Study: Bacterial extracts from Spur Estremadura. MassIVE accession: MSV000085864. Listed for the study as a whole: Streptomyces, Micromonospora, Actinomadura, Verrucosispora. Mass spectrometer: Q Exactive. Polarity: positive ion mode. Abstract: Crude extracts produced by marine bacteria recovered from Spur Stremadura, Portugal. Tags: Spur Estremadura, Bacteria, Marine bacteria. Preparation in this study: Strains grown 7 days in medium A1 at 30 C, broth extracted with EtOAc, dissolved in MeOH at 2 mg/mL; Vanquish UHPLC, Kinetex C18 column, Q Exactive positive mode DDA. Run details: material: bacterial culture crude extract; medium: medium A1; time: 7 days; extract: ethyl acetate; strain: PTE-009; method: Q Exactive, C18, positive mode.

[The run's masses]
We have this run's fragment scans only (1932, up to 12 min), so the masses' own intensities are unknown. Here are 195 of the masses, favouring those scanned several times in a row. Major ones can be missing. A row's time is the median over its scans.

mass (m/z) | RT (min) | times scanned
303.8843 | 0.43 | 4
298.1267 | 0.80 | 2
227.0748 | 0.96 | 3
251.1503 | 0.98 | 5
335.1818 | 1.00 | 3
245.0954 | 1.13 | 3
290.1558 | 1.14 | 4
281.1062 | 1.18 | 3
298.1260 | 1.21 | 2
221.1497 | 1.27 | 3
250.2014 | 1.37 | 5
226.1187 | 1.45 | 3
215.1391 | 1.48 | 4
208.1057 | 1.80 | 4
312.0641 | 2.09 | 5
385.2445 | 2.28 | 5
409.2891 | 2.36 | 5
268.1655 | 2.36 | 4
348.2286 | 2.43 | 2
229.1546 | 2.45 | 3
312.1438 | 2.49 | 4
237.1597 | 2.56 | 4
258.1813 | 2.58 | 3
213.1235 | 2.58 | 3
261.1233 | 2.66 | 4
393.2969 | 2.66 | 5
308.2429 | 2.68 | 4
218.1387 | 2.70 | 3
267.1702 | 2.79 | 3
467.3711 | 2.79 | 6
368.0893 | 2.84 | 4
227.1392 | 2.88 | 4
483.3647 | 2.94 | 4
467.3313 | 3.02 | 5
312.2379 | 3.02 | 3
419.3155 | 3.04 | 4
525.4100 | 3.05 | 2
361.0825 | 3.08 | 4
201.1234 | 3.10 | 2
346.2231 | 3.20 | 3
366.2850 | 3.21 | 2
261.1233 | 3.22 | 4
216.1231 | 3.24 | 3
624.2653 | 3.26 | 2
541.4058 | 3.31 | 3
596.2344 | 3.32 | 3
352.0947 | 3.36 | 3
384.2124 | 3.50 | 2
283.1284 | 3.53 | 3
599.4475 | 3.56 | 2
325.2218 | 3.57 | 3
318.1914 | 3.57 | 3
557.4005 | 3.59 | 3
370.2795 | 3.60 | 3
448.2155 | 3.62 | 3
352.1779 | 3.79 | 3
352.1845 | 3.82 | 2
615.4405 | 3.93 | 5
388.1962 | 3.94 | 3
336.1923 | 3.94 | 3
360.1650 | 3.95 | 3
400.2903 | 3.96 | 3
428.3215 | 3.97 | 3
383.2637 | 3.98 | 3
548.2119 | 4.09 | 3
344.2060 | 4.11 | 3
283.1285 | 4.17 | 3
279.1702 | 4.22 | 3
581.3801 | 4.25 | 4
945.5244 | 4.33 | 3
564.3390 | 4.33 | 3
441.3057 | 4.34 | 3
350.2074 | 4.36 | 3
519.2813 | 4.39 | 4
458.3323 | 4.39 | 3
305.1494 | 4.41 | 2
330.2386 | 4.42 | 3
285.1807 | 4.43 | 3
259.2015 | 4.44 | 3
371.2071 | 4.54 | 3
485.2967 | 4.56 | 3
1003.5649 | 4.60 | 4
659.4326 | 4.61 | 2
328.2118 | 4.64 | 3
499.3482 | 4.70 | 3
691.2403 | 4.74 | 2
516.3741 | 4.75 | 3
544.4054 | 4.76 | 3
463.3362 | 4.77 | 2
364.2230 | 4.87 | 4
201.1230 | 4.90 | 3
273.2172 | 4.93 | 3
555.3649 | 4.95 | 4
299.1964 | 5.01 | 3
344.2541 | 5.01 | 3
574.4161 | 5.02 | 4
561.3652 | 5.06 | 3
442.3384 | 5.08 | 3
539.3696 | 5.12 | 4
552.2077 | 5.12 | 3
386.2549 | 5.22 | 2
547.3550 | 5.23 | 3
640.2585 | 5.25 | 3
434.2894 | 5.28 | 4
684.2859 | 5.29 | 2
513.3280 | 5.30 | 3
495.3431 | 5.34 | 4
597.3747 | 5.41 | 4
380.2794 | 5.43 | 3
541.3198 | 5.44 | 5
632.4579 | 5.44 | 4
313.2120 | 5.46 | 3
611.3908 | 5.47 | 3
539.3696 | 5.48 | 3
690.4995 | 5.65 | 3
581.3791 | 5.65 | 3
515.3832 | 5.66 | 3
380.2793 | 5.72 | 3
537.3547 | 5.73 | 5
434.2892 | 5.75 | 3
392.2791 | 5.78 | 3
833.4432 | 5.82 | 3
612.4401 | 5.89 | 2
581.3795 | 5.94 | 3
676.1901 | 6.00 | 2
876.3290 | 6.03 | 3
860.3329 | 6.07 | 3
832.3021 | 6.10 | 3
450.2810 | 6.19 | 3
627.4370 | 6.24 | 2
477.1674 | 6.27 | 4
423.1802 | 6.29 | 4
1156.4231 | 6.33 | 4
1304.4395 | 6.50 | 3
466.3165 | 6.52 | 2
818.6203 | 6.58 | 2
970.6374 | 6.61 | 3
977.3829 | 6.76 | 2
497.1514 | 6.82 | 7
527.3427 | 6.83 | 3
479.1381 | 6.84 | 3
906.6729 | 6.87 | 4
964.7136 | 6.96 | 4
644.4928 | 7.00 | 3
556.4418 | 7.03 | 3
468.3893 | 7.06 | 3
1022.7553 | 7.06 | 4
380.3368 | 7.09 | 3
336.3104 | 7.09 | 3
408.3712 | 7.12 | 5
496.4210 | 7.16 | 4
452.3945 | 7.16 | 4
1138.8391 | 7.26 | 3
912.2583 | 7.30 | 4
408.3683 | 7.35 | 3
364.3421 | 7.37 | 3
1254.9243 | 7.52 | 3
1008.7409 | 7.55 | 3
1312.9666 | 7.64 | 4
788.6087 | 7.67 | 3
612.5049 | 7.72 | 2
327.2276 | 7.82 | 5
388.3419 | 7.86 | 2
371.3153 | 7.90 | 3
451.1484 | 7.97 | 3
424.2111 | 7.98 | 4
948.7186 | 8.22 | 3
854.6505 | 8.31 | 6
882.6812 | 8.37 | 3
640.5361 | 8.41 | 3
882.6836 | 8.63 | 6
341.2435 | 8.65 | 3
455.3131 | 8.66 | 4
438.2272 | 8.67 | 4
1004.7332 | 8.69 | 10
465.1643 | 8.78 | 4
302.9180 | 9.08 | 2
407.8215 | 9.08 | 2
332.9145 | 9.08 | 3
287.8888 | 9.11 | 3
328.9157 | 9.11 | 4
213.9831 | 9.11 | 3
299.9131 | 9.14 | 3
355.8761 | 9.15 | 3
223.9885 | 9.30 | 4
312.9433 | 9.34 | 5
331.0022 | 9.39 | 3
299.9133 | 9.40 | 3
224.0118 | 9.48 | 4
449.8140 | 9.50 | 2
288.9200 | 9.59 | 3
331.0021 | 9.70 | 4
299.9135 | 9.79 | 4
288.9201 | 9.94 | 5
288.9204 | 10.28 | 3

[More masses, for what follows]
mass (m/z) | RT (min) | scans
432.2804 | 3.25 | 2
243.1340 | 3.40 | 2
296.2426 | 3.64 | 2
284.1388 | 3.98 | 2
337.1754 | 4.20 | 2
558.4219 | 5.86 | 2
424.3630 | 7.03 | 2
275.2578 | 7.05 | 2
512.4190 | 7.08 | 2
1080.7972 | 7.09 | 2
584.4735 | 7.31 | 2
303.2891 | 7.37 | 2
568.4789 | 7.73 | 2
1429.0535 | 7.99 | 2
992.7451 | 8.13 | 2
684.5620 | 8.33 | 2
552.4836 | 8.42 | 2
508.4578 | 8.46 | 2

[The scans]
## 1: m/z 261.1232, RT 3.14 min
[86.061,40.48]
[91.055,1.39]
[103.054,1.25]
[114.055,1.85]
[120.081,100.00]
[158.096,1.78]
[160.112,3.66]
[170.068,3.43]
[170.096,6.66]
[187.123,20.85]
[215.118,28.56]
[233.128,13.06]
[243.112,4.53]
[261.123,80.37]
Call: Formula C14H16N2O3, ion [M+H]+. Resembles cyclo(-L-Phe-D-6-Hyp) (O=C1C(Cc2ccccc2)NC(=O)C2(O)CCCN12) but not peak for peak; possibly an isomer. Class: Carboxylic acids and derivatives.
Assigned peaks:
- 86.061 = C4H8NO+ (loss of C10H9NO2)
- 91.055 = C7H7+ (loss of C7H10N2O3)
- 103.054 = C8H7+ (loss of C6H10N2O3)
- 114.055 = C5H8NO2+ (loss of C9H9NO)
- 120.081 = C8H10N+ (loss of C6H7NO3)
- 160.112 = C11H14N+ (loss of C3H3NO3)
- 170.096 = C12H12N+ (loss of C2H5NO3)
- 187.123 = C12H15N2+ (loss of C2H2O3)
- 215.118 = C13H15N2O+ (loss of CH2O2)
- 261.123 = C14H17N2O3+ precursor

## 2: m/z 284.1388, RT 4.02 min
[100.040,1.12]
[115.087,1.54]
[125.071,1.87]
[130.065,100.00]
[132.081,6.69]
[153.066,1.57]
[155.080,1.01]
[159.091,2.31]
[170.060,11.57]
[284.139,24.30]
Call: Level 2: cyclo(L-Trp-L-Pro) | C16H17N3O2 | [M+H]+ | O=C1NC(Cc2c[nH]c3ccccc23)C(=O)N2CCCC12. Compound class: Carboxylic acids and derivatives.
Assigned peaks:
- 115.087 = C5H11N2O+ (loss of C11H7NO)
- 125.071 = C6H9N2O+ (loss of C10H9NO)
- 130.065 = C9H8N+ indolylmethyl (quinolinium)
- 132.081 = C9H10N+ (*Cc1c[nH]c2ccccc12)
- 153.066 = C7H9N2O2+ (*C1NC(=O)C2CCCN2C1=O)
- 159.091 = C10H11N2+ tryptophan immonium
- 170.060 = C11H8NO+ (loss of C5H10N2O)
- 284.139 = C16H18N3O2+ precursor

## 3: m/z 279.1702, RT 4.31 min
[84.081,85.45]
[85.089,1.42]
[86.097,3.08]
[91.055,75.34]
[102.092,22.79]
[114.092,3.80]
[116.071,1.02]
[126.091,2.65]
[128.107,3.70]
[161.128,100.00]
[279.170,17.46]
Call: [M+H]+ of C15H22N2O3, probably N-(5-acetamidopentyl)-N-hydroxy-2-phenylacetamide, CC(=O)NCCCCCN(O)C(=O)Cc1ccccc1. Estimated probability 0.74. Class: Benzene and substituted derivatives.
Assigned peaks:
- 84.081 = C5H10N+ (loss of C10H13NO3)
- 91.055 = C7H7+ benzyl/tropylium
- 102.092 = C5H12NO+ (*CCCNC(C)=O)
- 161.128 = C7H17N2O2+ (*N(O)CCCCCNC(C)=O)
- 279.170 = C15H23N2O3+ precursor
Ranked candidates for C15H22N2O3 [M+H]+:
- N-(5-acetamidopentyl)-N-hydroxy-2-phenylacetamide, CC(=O)NCCCCCN(O)C(=O)Cc1ccccc1 (0.74)
- not listed (0.26)

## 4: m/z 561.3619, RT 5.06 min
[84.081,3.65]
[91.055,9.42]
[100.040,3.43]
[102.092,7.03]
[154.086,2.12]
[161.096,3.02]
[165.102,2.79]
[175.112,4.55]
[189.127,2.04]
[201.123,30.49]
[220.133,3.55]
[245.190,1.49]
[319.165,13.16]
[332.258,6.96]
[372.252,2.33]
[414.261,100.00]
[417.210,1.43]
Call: deferoxamine, CC(=O)N(O)CCCCCNC(=O)CCC(=O)N(O)CCCCCNC(=O)CCC(=O)N(O)CCCCCN or a close isomer (C25H48N6O8, [M+H]+). Estimated probability 0.97.
Assigned peaks:
- 91.055 = C7H7+
- 102.092 = C5H12NO+
- 175.112 = C12H15O+
- 201.123 = C9H17N2O3+
- 319.165 = C12H23N4O6+

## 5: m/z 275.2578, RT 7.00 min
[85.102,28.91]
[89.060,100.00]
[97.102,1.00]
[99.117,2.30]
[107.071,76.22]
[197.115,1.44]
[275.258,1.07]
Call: [M+H]+ of C16H34O3; probably 2-(2-dodecoxyethoxy)ethanol, CCCCCCCCCCCCOCCOCCO or a near isomer. Estimated probability 0.76. Class: Organooxygen compounds.
Assigned peaks:
- 85.102 = C6H13+ (loss of C10H22O3)
- 107.071 = C4H11O3+ (loss of C12H24)
- 275.258 = C16H35O3+ precursor

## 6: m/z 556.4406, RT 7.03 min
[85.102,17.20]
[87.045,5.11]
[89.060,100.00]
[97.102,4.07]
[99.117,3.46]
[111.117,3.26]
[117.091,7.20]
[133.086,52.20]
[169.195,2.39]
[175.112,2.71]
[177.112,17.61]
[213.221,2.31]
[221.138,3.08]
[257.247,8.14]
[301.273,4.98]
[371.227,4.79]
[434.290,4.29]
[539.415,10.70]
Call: [M+NH4]+ of C28H58O9; a weak lead is Octaethylene glycol monododecyl ether, CCCCCCCCCCCCOCCOCCOCCOCCOCCOCCOCCOCCO or something close to it. Estimated probability 0.58. Class: Organooxygen compounds.
Assigned peaks:
- 85.102 = C6H13+
- 87.045 = C4H7O2+
- 89.060 = C4H9O2+
- 97.102 = C7H13+
- 117.091 = C6H13O2+
- 133.086 = C6H13O3+
- 177.112 = C8H17O4+
- 257.247 = C16H33O2+
- 301.273 = C18H37O3+
- 371.227 = C16H35O9+ (loss of C12H27N)
- 539.415 = C28H59O9+ (loss of NH3)

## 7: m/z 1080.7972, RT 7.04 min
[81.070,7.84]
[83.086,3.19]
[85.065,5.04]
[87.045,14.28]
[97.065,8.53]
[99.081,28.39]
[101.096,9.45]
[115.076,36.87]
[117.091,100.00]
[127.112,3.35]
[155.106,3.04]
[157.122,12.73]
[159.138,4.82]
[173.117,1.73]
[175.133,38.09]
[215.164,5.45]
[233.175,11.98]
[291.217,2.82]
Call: Tentatively CC(O)COC(C)COC(C)COC(C)COC(C)COC(C)COC(C)COC(C)COC(C)COC(C)COC(C)COC(C)COC(C)COC(C)COC(C)COC(C)COC(C)COC(C)CO (C54H110O19, [M+NH4]+). Estimated probability 0.64. Class: Organooxygen compounds.
Assigned peaks:
- 81.070 = C6H9+
- 85.065 = C5H9O+
- 87.045 = C4H7O2+
- 97.065 = C6H9O+
- 99.081 = C6H11O+
- 101.096 = C6H13O+
- 115.076 = C6H11O2+
- 117.091 = C6H13O2+
- 157.122 = C9H17O2+
- 159.138 = C9H19O2+
- 175.133 = C9H19O3+
- 215.164 = C12H23O3+
- 233.175 = C12H25O4+
Ranked candidates for C54H110O19 [M+NH4]+:
- CC(O)COC(C)COC(C)COC(C)COC(C)COC(C)COC(C)COC(C)COC(C)COC(C)COC(C)COC(C)COC(C)COC(C)COC(C)COC(C)COC(C)COC(C)CO (0.64)
- not listed (0.36)

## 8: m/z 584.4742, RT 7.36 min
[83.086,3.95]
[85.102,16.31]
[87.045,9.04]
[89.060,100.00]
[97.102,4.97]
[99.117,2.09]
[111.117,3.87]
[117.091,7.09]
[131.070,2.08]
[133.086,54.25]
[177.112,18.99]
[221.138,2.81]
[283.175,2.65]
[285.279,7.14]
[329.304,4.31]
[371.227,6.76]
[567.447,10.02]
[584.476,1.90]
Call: [M+NH4]+ of C30H62O9; a weak lead is CCCCCCCCCCCCCCOCCOCCOCCOCCOCCOCCOCCOCCO or something close to it. Estimated probability 0.65. Class: Organooxygen compounds.
Assigned peaks:
- 85.102 = C6H13+
- 87.045 = C4H7O2+
- 89.060 = C4H9O2+
- 97.102 = C7H13+
- 117.091 = C6H13O2+
- 133.086 = C6H13O3+
- 177.112 = C8H17O4+
- 285.279 = C18H37O2+
- 371.227 = C16H35O9+
- 567.447 = C30H63O9+ (loss of NH3)
- 584.476 = C30H66NO9+ precursor

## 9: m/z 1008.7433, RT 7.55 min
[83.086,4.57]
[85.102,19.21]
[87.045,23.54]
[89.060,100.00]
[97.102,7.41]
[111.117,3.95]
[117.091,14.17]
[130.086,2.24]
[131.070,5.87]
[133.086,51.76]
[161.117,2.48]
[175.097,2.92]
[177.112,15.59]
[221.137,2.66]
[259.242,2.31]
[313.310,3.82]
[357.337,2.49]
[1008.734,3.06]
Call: [M+NH4]+ of C50H102O18; a weak lead is CCCCCCCCCCCCCCCCOCCOCCOCCOCCOCCOCCOCCOCCOCCOCCOCCOCCOCCOCCOCCOCCOCCO or something close to it. Estimated probability 0.56.
Assigned peaks:
- 83.086 = C6H11+
- 85.102 = C6H13+
- 87.045 = C4H7O2+
- 89.060 = C4H9O2+
- 97.102 = C7H13+
- 117.091 = C6H13O2+
- 131.070 = C6H11O3+
- 133.086 = C6H13O3+
- 177.112 = C8H17O4+
- 1008.734 = C50H106NO18+ precursor

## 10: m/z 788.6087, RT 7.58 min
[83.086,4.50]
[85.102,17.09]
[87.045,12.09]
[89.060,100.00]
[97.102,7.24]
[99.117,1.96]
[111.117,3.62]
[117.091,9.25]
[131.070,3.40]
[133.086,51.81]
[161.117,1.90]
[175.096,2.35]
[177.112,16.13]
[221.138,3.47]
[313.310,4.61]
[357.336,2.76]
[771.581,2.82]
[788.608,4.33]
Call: [M+NH4]+ of C40H82O13; a weak lead is CCCCCCCCCCCCCCCCOCCOCCOCCOCCOCCOCCOCCOCCOCCOCCOCCOCCO or something close to it. Estimated probability 0.52. Class: Organooxygen compounds.
Assigned peaks:
- 83.086 = C6H11+
- 85.102 = C6H13+
- 87.045 = C4H7O2+
- 89.060 = C4H9O2+
- 97.102 = C7H13+
- 117.091 = C6H13O2+
- 133.086 = C6H13O3+
- 177.112 = C8H17O4+
- 313.310 = C20H41O2+
- 788.608 = C40H86NO13+ precursor
Ranked candidates for C40H82O13 [M+NH4]+:
- CCCCCCCCCCCCCCCCOCCOCCOCCOCCOCCOCCOCCOCCOCCOCCOCCOCCO (0.38)
- CCCCCCCCC(CCCCCC)COCCOCCOCCOCCOCCOCCOCCOCCOCCOCCOCCOCCO (0.05)
- CCCCCCCCCCCCC(CC)COCCOCCOCCOCCOCCOCCOCCOCCOCCOCCOCCOCCO (0.04)
- not listed (0.53)

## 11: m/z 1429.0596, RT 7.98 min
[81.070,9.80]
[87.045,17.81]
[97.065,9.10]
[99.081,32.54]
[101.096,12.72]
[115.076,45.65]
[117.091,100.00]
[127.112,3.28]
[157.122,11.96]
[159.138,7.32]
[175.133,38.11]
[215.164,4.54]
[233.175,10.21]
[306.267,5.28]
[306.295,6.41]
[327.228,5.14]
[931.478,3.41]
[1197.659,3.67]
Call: Tentatively CC(O)COC(C)COC(C)COC(C)COC(C)COC(C)COC(C)COC(C)COC(C)COC(C)COC(C)COC(C)COC(C)COC(C)COC(C)COC(C)COC(C)COC(C)COC(C)COC(C)COC(C)COC(C)COC(C)COC(C)CO (C72H146O25, [M+NH4]+). Estimated probability 0.65.
Assigned peaks:
- 81.070 = C6H9+
- 87.045 = C4H7O2+
- 97.065 = C6H9O+
- 99.081 = C6H11O+
- 101.096 = C6H13O+
- 115.076 = C6H11O2+
- 117.091 = C6H13O2+
- 157.122 = C9H17O2+
- 159.138 = C9H19O2+
- 175.133 = C9H19O3+
- 215.164 = C12H23O3+
- 233.175 = C12H25O4+
- 306.267 = C16H36NO4+
Ranked candidates for C72H146O25 [M+NH4]+:
- CC(O)COC(C)COC(C)COC(C)COC(C)COC(C)COC(C)COC(C)COC(C)COC(C)COC(C)COC(C)COC(C)COC(C)COC(C)COC(C)COC(C)COC(C)COC(C)COC(C)COC(C)COC(C)COC(C)COC(C)CO (0.65)
- not listed (0.35)

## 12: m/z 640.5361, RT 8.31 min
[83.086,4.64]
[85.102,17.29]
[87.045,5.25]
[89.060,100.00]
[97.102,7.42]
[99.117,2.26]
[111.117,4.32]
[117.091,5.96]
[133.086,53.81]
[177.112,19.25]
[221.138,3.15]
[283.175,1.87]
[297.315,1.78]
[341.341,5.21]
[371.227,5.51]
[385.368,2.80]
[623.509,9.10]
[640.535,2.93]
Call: [M+NH4]+ of C34H70O9; a weak lead is CCCCCCCCCCCCCCCCCCOCCOCCOCCOCCOCCOCCOCCOCCO or something close to it. Estimated probability 0.63. Class: Organooxygen compounds.
Assigned peaks:
- 83.086 = C6H11+
- 85.102 = C6H13+
- 87.045 = C4H7O2+
- 97.102 = C7H13+
- 111.117 = C8H15+
- 117.091 = C6H13O2+
- 341.341 = C22H45O2+
- 371.227 = C16H35O9+
- 623.509 = C34H71O9+ (loss of NH3)
- 640.535 = C34H74NO9+ precursor

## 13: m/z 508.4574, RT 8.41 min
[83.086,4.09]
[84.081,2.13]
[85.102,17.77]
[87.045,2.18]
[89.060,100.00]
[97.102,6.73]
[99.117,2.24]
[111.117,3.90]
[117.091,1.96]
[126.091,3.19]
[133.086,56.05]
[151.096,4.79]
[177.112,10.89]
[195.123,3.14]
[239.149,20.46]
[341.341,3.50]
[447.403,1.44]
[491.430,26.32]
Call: [M+NH4]+ of C28H58O6; a weak lead is 2-[2-[2-[2-(2-octadecoxyethoxy)ethoxy]ethoxy]ethoxy]ethanol, CCCCCCCCCCCCCCCCCCOCCOCCOCCOCCOCCO or something close to it. Estimated probability 0.60. Class: Organooxygen compounds.
Assigned peaks:
- 83.086 = C6H11+
- 85.102 = C6H13+
- 97.102 = C7H13+
- 151.096 = C6H15O4+
- 239.149 = C10H23O6+
- 491.430 = C28H59O6+ (loss of NH3)

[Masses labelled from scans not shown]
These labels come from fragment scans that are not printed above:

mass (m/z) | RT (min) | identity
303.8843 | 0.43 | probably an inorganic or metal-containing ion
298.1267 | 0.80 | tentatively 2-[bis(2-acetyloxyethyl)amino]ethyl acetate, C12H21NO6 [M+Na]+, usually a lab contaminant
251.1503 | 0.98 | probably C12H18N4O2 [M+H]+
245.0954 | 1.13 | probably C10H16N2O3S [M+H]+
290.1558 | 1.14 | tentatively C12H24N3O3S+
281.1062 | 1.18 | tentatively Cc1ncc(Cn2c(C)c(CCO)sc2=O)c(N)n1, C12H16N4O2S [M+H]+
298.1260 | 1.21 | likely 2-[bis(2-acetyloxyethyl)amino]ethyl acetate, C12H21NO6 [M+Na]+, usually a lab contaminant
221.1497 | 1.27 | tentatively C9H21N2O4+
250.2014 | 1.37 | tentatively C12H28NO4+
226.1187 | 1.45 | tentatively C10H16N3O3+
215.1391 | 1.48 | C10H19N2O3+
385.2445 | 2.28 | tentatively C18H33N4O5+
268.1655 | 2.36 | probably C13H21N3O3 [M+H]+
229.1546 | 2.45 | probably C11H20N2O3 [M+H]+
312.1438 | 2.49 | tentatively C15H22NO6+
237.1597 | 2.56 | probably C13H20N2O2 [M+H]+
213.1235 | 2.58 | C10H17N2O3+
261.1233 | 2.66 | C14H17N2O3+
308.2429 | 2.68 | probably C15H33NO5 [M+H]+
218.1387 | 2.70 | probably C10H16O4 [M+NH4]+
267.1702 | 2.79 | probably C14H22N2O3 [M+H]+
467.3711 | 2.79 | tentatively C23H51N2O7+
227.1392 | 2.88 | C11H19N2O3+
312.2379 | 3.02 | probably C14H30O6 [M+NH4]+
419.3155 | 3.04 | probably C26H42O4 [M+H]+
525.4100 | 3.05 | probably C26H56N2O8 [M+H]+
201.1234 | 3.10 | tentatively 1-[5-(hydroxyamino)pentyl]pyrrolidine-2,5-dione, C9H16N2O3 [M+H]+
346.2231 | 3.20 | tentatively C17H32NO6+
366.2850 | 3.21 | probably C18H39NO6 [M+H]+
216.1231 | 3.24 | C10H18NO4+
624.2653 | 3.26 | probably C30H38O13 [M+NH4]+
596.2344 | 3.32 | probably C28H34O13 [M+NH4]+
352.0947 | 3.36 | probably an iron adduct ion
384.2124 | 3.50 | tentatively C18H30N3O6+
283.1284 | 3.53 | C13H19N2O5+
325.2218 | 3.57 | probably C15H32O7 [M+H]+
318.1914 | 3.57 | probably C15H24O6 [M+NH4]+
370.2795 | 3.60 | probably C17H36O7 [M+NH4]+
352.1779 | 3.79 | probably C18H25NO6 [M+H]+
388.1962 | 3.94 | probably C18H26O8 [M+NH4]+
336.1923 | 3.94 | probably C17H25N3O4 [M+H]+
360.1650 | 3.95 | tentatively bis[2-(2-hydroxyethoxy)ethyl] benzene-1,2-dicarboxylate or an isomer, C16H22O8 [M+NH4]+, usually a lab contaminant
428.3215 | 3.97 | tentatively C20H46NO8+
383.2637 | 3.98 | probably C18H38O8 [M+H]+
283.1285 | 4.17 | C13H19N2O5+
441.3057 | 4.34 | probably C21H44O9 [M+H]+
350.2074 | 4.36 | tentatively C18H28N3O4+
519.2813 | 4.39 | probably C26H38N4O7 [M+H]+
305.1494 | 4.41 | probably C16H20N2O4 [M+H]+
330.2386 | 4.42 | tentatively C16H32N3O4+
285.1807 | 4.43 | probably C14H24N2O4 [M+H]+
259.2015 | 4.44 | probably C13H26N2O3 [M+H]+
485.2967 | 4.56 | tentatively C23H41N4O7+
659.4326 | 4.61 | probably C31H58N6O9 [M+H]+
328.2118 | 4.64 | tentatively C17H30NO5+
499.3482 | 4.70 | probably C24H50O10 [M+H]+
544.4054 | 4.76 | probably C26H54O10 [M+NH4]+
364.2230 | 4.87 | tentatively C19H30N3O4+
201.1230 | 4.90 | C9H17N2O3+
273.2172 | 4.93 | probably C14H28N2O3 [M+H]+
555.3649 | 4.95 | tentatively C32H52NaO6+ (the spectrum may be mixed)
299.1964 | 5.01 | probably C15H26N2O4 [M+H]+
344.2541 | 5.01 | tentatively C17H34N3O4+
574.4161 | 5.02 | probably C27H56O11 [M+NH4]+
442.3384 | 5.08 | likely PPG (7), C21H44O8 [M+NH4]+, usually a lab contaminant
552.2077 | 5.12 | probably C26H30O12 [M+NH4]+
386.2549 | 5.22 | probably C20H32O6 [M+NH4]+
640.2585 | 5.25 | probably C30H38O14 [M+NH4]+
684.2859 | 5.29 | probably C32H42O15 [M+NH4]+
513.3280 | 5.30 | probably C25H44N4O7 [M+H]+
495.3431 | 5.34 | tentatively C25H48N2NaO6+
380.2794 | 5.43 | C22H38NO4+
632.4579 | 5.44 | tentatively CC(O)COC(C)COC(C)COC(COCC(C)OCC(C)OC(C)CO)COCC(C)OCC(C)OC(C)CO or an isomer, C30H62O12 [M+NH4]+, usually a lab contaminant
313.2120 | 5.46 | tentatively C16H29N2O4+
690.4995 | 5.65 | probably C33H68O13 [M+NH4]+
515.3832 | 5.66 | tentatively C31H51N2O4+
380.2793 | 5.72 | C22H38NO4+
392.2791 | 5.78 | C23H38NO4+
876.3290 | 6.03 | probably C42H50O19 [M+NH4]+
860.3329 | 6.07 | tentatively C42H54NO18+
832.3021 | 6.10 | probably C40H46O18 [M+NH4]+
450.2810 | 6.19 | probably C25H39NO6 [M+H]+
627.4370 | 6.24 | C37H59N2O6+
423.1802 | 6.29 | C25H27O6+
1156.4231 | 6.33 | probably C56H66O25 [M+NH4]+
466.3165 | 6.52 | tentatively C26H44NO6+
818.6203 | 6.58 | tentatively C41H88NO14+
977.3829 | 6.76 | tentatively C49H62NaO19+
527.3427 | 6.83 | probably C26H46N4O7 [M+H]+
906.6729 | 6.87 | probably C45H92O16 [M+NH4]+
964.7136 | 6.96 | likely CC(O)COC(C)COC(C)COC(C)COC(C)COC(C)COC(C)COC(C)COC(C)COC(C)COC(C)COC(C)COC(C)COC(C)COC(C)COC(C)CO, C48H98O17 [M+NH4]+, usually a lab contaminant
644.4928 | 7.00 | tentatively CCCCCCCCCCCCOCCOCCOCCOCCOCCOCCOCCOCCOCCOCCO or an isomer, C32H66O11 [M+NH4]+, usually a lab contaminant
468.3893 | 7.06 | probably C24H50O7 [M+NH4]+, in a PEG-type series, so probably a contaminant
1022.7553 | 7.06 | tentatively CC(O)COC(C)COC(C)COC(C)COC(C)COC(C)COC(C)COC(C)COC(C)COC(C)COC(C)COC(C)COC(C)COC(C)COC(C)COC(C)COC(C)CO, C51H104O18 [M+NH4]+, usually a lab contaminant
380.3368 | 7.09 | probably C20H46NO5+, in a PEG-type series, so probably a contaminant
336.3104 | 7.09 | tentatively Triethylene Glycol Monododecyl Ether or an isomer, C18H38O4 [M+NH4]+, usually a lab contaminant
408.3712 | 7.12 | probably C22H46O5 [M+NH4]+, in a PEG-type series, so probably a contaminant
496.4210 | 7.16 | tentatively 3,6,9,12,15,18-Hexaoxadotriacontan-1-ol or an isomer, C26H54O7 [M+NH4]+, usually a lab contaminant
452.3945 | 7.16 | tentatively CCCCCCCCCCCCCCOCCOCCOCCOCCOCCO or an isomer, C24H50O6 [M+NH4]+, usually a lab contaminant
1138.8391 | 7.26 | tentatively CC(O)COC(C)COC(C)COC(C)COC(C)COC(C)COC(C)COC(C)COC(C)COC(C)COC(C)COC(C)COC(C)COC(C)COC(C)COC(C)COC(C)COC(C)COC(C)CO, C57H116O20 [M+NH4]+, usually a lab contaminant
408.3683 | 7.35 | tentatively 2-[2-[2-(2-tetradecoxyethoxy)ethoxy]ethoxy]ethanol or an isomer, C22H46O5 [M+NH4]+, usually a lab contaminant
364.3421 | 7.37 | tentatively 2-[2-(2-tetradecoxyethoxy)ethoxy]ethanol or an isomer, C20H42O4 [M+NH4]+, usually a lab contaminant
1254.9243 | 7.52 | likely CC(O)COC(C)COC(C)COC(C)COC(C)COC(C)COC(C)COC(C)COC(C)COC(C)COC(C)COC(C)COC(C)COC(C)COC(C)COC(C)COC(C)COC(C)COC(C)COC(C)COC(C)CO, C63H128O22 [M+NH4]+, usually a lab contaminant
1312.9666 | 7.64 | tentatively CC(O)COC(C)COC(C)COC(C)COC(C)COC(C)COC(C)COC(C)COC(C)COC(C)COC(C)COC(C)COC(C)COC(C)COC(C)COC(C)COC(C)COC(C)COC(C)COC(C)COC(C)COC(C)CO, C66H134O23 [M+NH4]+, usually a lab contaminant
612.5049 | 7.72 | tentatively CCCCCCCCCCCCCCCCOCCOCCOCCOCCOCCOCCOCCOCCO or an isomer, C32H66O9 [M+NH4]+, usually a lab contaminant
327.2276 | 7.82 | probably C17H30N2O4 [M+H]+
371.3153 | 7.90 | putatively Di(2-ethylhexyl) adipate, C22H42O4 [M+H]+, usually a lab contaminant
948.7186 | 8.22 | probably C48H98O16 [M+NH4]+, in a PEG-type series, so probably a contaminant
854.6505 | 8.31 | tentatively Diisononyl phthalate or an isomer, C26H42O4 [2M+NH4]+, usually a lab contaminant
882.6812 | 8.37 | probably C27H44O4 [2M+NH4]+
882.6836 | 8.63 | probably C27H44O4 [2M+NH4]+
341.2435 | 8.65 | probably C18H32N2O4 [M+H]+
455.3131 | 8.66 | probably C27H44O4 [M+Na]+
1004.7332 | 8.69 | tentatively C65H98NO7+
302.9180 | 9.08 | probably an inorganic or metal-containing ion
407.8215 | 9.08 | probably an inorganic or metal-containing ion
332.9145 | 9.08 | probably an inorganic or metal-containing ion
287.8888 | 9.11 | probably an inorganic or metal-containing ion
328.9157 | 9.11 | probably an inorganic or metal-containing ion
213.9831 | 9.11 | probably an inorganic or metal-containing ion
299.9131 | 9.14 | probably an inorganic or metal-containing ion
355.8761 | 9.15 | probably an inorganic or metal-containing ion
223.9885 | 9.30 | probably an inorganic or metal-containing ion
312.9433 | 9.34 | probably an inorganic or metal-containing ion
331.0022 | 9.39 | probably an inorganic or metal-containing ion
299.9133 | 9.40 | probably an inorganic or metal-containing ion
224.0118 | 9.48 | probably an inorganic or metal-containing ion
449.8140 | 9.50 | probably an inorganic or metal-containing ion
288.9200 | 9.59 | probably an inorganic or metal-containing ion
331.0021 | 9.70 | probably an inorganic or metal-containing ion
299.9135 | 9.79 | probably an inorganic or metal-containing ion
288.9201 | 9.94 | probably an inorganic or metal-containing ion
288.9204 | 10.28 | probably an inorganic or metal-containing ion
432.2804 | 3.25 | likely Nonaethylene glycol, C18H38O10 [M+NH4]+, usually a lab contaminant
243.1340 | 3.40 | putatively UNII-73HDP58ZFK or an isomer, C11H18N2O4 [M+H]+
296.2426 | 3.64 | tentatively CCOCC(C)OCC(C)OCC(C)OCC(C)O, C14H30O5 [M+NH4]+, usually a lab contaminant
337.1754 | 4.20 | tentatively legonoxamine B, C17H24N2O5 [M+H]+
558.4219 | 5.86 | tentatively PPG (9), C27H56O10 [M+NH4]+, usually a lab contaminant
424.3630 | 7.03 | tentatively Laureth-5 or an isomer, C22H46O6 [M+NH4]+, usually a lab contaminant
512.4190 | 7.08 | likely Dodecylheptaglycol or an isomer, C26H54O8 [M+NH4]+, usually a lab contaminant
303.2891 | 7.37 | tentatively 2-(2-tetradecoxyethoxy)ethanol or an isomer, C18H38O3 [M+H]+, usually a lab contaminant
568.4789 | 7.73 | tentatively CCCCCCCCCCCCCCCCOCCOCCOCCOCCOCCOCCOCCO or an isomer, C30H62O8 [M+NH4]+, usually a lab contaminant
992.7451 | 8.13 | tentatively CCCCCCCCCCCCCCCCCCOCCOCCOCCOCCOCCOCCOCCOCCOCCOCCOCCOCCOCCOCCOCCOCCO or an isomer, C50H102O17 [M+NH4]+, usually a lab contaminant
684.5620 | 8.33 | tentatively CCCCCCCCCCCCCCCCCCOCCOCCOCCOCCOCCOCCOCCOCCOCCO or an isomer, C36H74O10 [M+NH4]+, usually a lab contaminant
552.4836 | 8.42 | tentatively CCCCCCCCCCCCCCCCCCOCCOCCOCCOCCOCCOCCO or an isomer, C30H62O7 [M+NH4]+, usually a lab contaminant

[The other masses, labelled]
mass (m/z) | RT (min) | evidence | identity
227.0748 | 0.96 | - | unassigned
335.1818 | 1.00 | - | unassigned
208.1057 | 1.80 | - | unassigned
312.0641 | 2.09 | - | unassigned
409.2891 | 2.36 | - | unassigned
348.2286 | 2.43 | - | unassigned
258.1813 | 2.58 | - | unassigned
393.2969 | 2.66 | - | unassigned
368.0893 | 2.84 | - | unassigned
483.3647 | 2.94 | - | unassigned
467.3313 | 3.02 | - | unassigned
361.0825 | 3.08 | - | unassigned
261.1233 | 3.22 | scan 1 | tentatively cyclo(-L-Phe-D-6-Hyp) or an isomer, C14H16N2O3 [M+H]+
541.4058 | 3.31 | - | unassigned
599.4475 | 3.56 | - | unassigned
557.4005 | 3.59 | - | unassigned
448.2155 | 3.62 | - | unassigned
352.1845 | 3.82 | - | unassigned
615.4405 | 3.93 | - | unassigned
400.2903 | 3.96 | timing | probably [M+NH4]+ of the molecule that gives 383.2637 (C18H38O8)
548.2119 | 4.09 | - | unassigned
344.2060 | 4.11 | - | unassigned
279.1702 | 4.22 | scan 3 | likely N-(5-acetamidopentyl)-N-hydroxy-2-phenylacetamide, C15H22N2O3 [M+H]+
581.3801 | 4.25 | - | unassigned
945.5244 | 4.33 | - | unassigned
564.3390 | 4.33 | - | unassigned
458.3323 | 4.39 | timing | probably [M+NH4]+ of the molecule that gives 441.3057 (C21H44O9)
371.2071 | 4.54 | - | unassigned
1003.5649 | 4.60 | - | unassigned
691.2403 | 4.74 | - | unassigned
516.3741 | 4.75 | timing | probably [M+NH4]+ of the molecule that gives 499.3482 (C24H50O10)
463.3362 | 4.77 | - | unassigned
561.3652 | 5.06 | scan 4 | deferoxamine or an isomer, C25H48N6O8 [M+H]+
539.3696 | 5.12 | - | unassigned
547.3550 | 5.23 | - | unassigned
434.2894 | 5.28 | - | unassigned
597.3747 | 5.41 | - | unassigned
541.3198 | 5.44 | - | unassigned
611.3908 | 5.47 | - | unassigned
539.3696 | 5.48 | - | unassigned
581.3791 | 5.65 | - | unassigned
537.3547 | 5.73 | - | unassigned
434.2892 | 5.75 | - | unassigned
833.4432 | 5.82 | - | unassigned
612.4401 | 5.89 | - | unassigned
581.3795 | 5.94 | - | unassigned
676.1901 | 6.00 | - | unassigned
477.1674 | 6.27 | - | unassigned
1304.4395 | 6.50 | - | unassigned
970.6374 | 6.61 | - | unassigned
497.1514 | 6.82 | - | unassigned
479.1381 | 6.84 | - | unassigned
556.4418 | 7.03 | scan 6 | tentatively Octaethylene glycol monododecyl ether or an isomer, C28H58O9 [M+NH4]+, usually a lab contaminant
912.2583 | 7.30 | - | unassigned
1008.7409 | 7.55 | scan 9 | tentatively CCCCCCCCCCCCCCCCOCCOCCOCCOCCOCCOCCOCCOCCOCCOCCOCCOCCOCCOCCOCCOCCOCCO or an isomer, C50H102O18 [M+NH4]+, usually a lab contaminant
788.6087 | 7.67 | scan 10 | tentatively CCCCCCCCCCCCCCCCOCCOCCOCCOCCOCCOCCOCCOCCOCCOCCOCCOCCO or an isomer, C40H82O13 [M+NH4]+, usually a lab contaminant
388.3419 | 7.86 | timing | probably [M+NH4]+ of the molecule that gives 371.3153 (putatively Di(2-ethylhexyl) adipate), usually a lab contaminant
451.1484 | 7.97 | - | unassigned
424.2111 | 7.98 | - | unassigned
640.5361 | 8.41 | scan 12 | tentatively CCCCCCCCCCCCCCCCCCOCCOCCOCCOCCOCCOCCOCCOCCO or an isomer, C34H70O9 [M+NH4]+, usually a lab contaminant
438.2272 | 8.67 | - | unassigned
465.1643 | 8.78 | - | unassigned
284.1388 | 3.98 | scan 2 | putatively cyclo(L-Trp-L-Pro), C16H17N3O2 [M+H]+
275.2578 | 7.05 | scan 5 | likely 2-(2-dodecoxyethoxy)ethanol or an isomer, C16H34O3 [M+H]+, usually a lab contaminant
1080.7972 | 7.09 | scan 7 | tentatively CC(O)COC(C)COC(C)COC(C)COC(C)COC(C)COC(C)COC(C)COC(C)COC(C)COC(C)COC(C)COC(C)COC(C)COC(C)COC(C)COC(C)COC(C)CO, C54H110O19 [M+NH4]+, usually a lab contaminant
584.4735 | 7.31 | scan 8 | tentatively CCCCCCCCCCCCCCOCCOCCOCCOCCOCCOCCOCCOCCO or an isomer, C30H62O9 [M+NH4]+, usually a lab contaminant
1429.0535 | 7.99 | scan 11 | tentatively CC(O)COC(C)COC(C)COC(C)COC(C)COC(C)COC(C)COC(C)COC(C)COC(C)COC(C)COC(C)COC(C)COC(C)COC(C)COC(C)COC(C)COC(C)COC(C)COC(C)COC(C)COC(C)COC(C)COC(C)CO, C72H146O25 [M+NH4]+, usually a lab contaminant
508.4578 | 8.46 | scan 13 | tentatively 2-[2-[2-[2-(2-octadecoxyethoxy)ethoxy]ethoxy]ethoxy]ethanol or an isomer, C28H58O6 [M+NH4]+, usually a lab contaminant

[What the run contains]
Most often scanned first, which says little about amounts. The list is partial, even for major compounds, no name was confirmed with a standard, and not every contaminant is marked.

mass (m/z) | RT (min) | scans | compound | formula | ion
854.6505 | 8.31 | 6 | tentatively Diisononyl phthalate or an isomer, usually a lab contaminant | C26H42O4 | [2M+NH4]+
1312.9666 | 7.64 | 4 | tentatively CC(O)COC(C)COC(C)COC(C)COC(C)COC(C)COC(C)COC(C)COC(C)COC(C)COC(C)COC(C)COC(C)COC(C)COC(C)COC(C)COC(C)COC(C)COC(C)COC(C)COC(C)COC(C)CO, usually a lab contaminant | C66H134O23 | [M+NH4]+
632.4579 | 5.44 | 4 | tentatively CC(O)COC(C)COC(C)COC(COCC(C)OCC(C)OC(C)CO)COCC(C)OCC(C)OC(C)CO or an isomer, usually a lab contaminant | C30H62O12 | [M+NH4]+
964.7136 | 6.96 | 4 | likely CC(O)COC(C)COC(C)COC(C)COC(C)COC(C)COC(C)COC(C)COC(C)COC(C)COC(C)COC(C)COC(C)COC(C)COC(C)COC(C)CO, usually a lab contaminant | C48H98O17 | [M+NH4]+
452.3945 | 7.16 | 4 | tentatively CCCCCCCCCCCCCCOCCOCCOCCOCCOCCO or an isomer, usually a lab contaminant | C24H50O6 | [M+NH4]+
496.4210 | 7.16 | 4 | tentatively 3,6,9,12,15,18-Hexaoxadotriacontan-1-ol or an isomer, usually a lab contaminant | C26H54O7 | [M+NH4]+
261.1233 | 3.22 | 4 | tentatively cyclo(-L-Phe-D-6-Hyp) or an isomer | C14H16N2O3 | [M+H]+
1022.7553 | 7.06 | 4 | tentatively CC(O)COC(C)COC(C)COC(C)COC(C)COC(C)COC(C)COC(C)COC(C)COC(C)COC(C)COC(C)COC(C)COC(C)COC(C)COC(C)COC(C)CO, usually a lab contaminant | C51H104O18 | [M+NH4]+
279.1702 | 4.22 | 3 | likely N-(5-acetamidopentyl)-N-hydroxy-2-phenylacetamide | C15H22N2O3 | [M+H]+
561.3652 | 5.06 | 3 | deferoxamine or an isomer | C25H48N6O8 | [M+H]+
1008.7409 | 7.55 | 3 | tentatively CCCCCCCCCCCCCCCCOCCOCCOCCOCCOCCOCCOCCOCCOCCOCCOCCOCCOCCOCCOCCOCCOCCO or an isomer, usually a lab contaminant | C50H102O18 | [M+NH4]+
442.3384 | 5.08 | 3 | likely PPG (7), usually a lab contaminant | C21H44O8 | [M+NH4]+
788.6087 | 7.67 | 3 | tentatively CCCCCCCCCCCCCCCCOCCOCCOCCOCCOCCOCCOCCOCCOCCOCCOCCOCCO or an isomer, usually a lab contaminant | C40H82O13 | [M+NH4]+
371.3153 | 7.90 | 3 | putatively Di(2-ethylhexyl) adipate, usually a lab contaminant | C22H42O4 | [M+H]+
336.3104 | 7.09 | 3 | tentatively Triethylene Glycol Monododecyl Ether or an isomer, usually a lab contaminant | C18H38O4 | [M+NH4]+
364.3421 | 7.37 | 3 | tentatively 2-[2-(2-tetradecoxyethoxy)ethoxy]ethanol or an isomer, usually a lab contaminant | C20H42O4 | [M+NH4]+
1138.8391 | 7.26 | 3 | tentatively CC(O)COC(C)COC(C)COC(C)COC(C)COC(C)COC(C)COC(C)COC(C)COC(C)COC(C)COC(C)COC(C)COC(C)COC(C)COC(C)COC(C)COC(C)COC(C)CO, usually a lab contaminant | C57H116O20 | [M+NH4]+
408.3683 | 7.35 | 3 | tentatively 2-[2-[2-(2-tetradecoxyethoxy)ethoxy]ethoxy]ethanol or an isomer, usually a lab contaminant | C22H46O5 | [M+NH4]+
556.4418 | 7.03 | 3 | tentatively Octaethylene glycol monododecyl ether or an isomer, usually a lab contaminant | C28H58O9 | [M+NH4]+
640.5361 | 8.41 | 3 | tentatively CCCCCCCCCCCCCCCCCCOCCOCCOCCOCCOCCOCCOCCOCCO or an isomer, usually a lab contaminant | C34H70O9 | [M+NH4]+
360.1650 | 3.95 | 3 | tentatively bis[2-(2-hydroxyethoxy)ethyl] benzene-1,2-dicarboxylate or an isomer, usually a lab contaminant | C16H22O8 | [M+NH4]+
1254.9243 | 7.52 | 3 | likely CC(O)COC(C)COC(C)COC(C)COC(C)COC(C)COC(C)COC(C)COC(C)COC(C)COC(C)COC(C)COC(C)COC(C)COC(C)COC(C)COC(C)COC(C)COC(C)COC(C)COC(C)CO, usually a lab contaminant | C63H128O22 | [M+NH4]+
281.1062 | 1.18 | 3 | tentatively Cc1ncc(Cn2c(C)c(CCO)sc2=O)c(N)n1 | C12H16N4O2S | [M+H]+
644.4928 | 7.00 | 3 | tentatively CCCCCCCCCCCCOCCOCCOCCOCCOCCOCCOCCOCCOCCOCCO or an isomer, usually a lab contaminant | C32H66O11 | [M+NH4]+
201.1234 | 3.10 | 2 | tentatively 1-[5-(hydroxyamino)pentyl]pyrrolidine-2,5-dione | C9H16N2O3 | [M+H]+
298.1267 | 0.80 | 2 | tentatively 2-[bis(2-acetyloxyethyl)amino]ethyl acetate, usually a lab contaminant | C12H21NO6 | [M+Na]+
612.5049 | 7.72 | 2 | tentatively CCCCCCCCCCCCCCCCOCCOCCOCCOCCOCCOCCOCCOCCO or an isomer, usually a lab contaminant | C32H66O9 | [M+NH4]+
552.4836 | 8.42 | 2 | tentatively CCCCCCCCCCCCCCCCCCOCCOCCOCCOCCOCCOCCO or an isomer, usually a lab contaminant | C30H62O7 | [M+NH4]+
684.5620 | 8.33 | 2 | tentatively CCCCCCCCCCCCCCCCCCOCCOCCOCCOCCOCCOCCOCCOCCOCCO or an isomer, usually a lab contaminant | C36H74O10 | [M+NH4]+
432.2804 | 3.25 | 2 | likely Nonaethylene glycol, usually a lab contaminant | C18H38O10 | [M+NH4]+
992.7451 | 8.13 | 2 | tentatively CCCCCCCCCCCCCCCCCCOCCOCCOCCOCCOCCOCCOCCOCCOCCOCCOCCOCCOCCOCCOCCOCCO or an isomer, usually a lab contaminant | C50H102O17 | [M+NH4]+
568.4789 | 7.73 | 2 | tentatively CCCCCCCCCCCCCCCCOCCOCCOCCOCCOCCOCCOCCO or an isomer, usually a lab contaminant | C30H62O8 | [M+NH4]+
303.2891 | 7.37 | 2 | tentatively 2-(2-tetradecoxyethoxy)ethanol or an isomer, usually a lab contaminant | C18H38O3 | [M+H]+
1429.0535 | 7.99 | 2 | tentatively CC(O)COC(C)COC(C)COC(C)COC(C)COC(C)COC(C)COC(C)COC(C)COC(C)COC(C)COC(C)COC(C)COC(C)COC(C)COC(C)COC(C)COC(C)COC(C)COC(C)COC(C)COC(C)COC(C)COC(C)CO, usually a lab contaminant | C72H146O25 | [M+NH4]+
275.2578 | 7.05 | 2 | likely 2-(2-dodecoxyethoxy)ethanol or an isomer, usually a lab contaminant | C16H34O3 | [M+H]+
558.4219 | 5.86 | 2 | tentatively PPG (9), usually a lab contaminant | C27H56O10 | [M+NH4]+
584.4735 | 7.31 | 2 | tentatively CCCCCCCCCCCCCCOCCOCCOCCOCCOCCOCCOCCOCCO or an isomer, usually a lab contaminant | C30H62O9 | [M+NH4]+
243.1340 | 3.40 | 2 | putatively UNII-73HDP58ZFK or an isomer | C11H18N2O4 | [M+H]+
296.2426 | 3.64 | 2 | tentatively CCOCC(C)OCC(C)OCC(C)OCC(C)O, usually a lab contaminant | C14H30O5 | [M+NH4]+
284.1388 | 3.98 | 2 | putatively cyclo(L-Trp-L-Pro) | C16H17N3O2 | [M+H]+
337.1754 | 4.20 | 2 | tentatively legonoxamine B | C17H24N2O5 | [M+H]+
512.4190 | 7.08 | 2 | likely Dodecylheptaglycol or an isomer, usually a lab contaminant | C26H54O8 | [M+NH4]+
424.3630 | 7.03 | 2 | tentatively Laureth-5 or an isomer, usually a lab contaminant | C22H46O6 | [M+NH4]+
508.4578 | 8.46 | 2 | tentatively 2-[2-[2-[2-(2-octadecoxyethoxy)ethoxy]ethoxy]ethoxy]ethanol or an isomer, usually a lab contaminant | C28H58O6 | [M+NH4]+
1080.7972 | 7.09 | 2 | tentatively CC(O)COC(C)COC(C)COC(C)COC(C)COC(C)COC(C)COC(C)COC(C)COC(C)COC(C)COC(C)COC(C)COC(C)COC(C)COC(C)COC(C)COC(C)CO, usually a lab contaminant | C54H110O19 | [M+NH4]+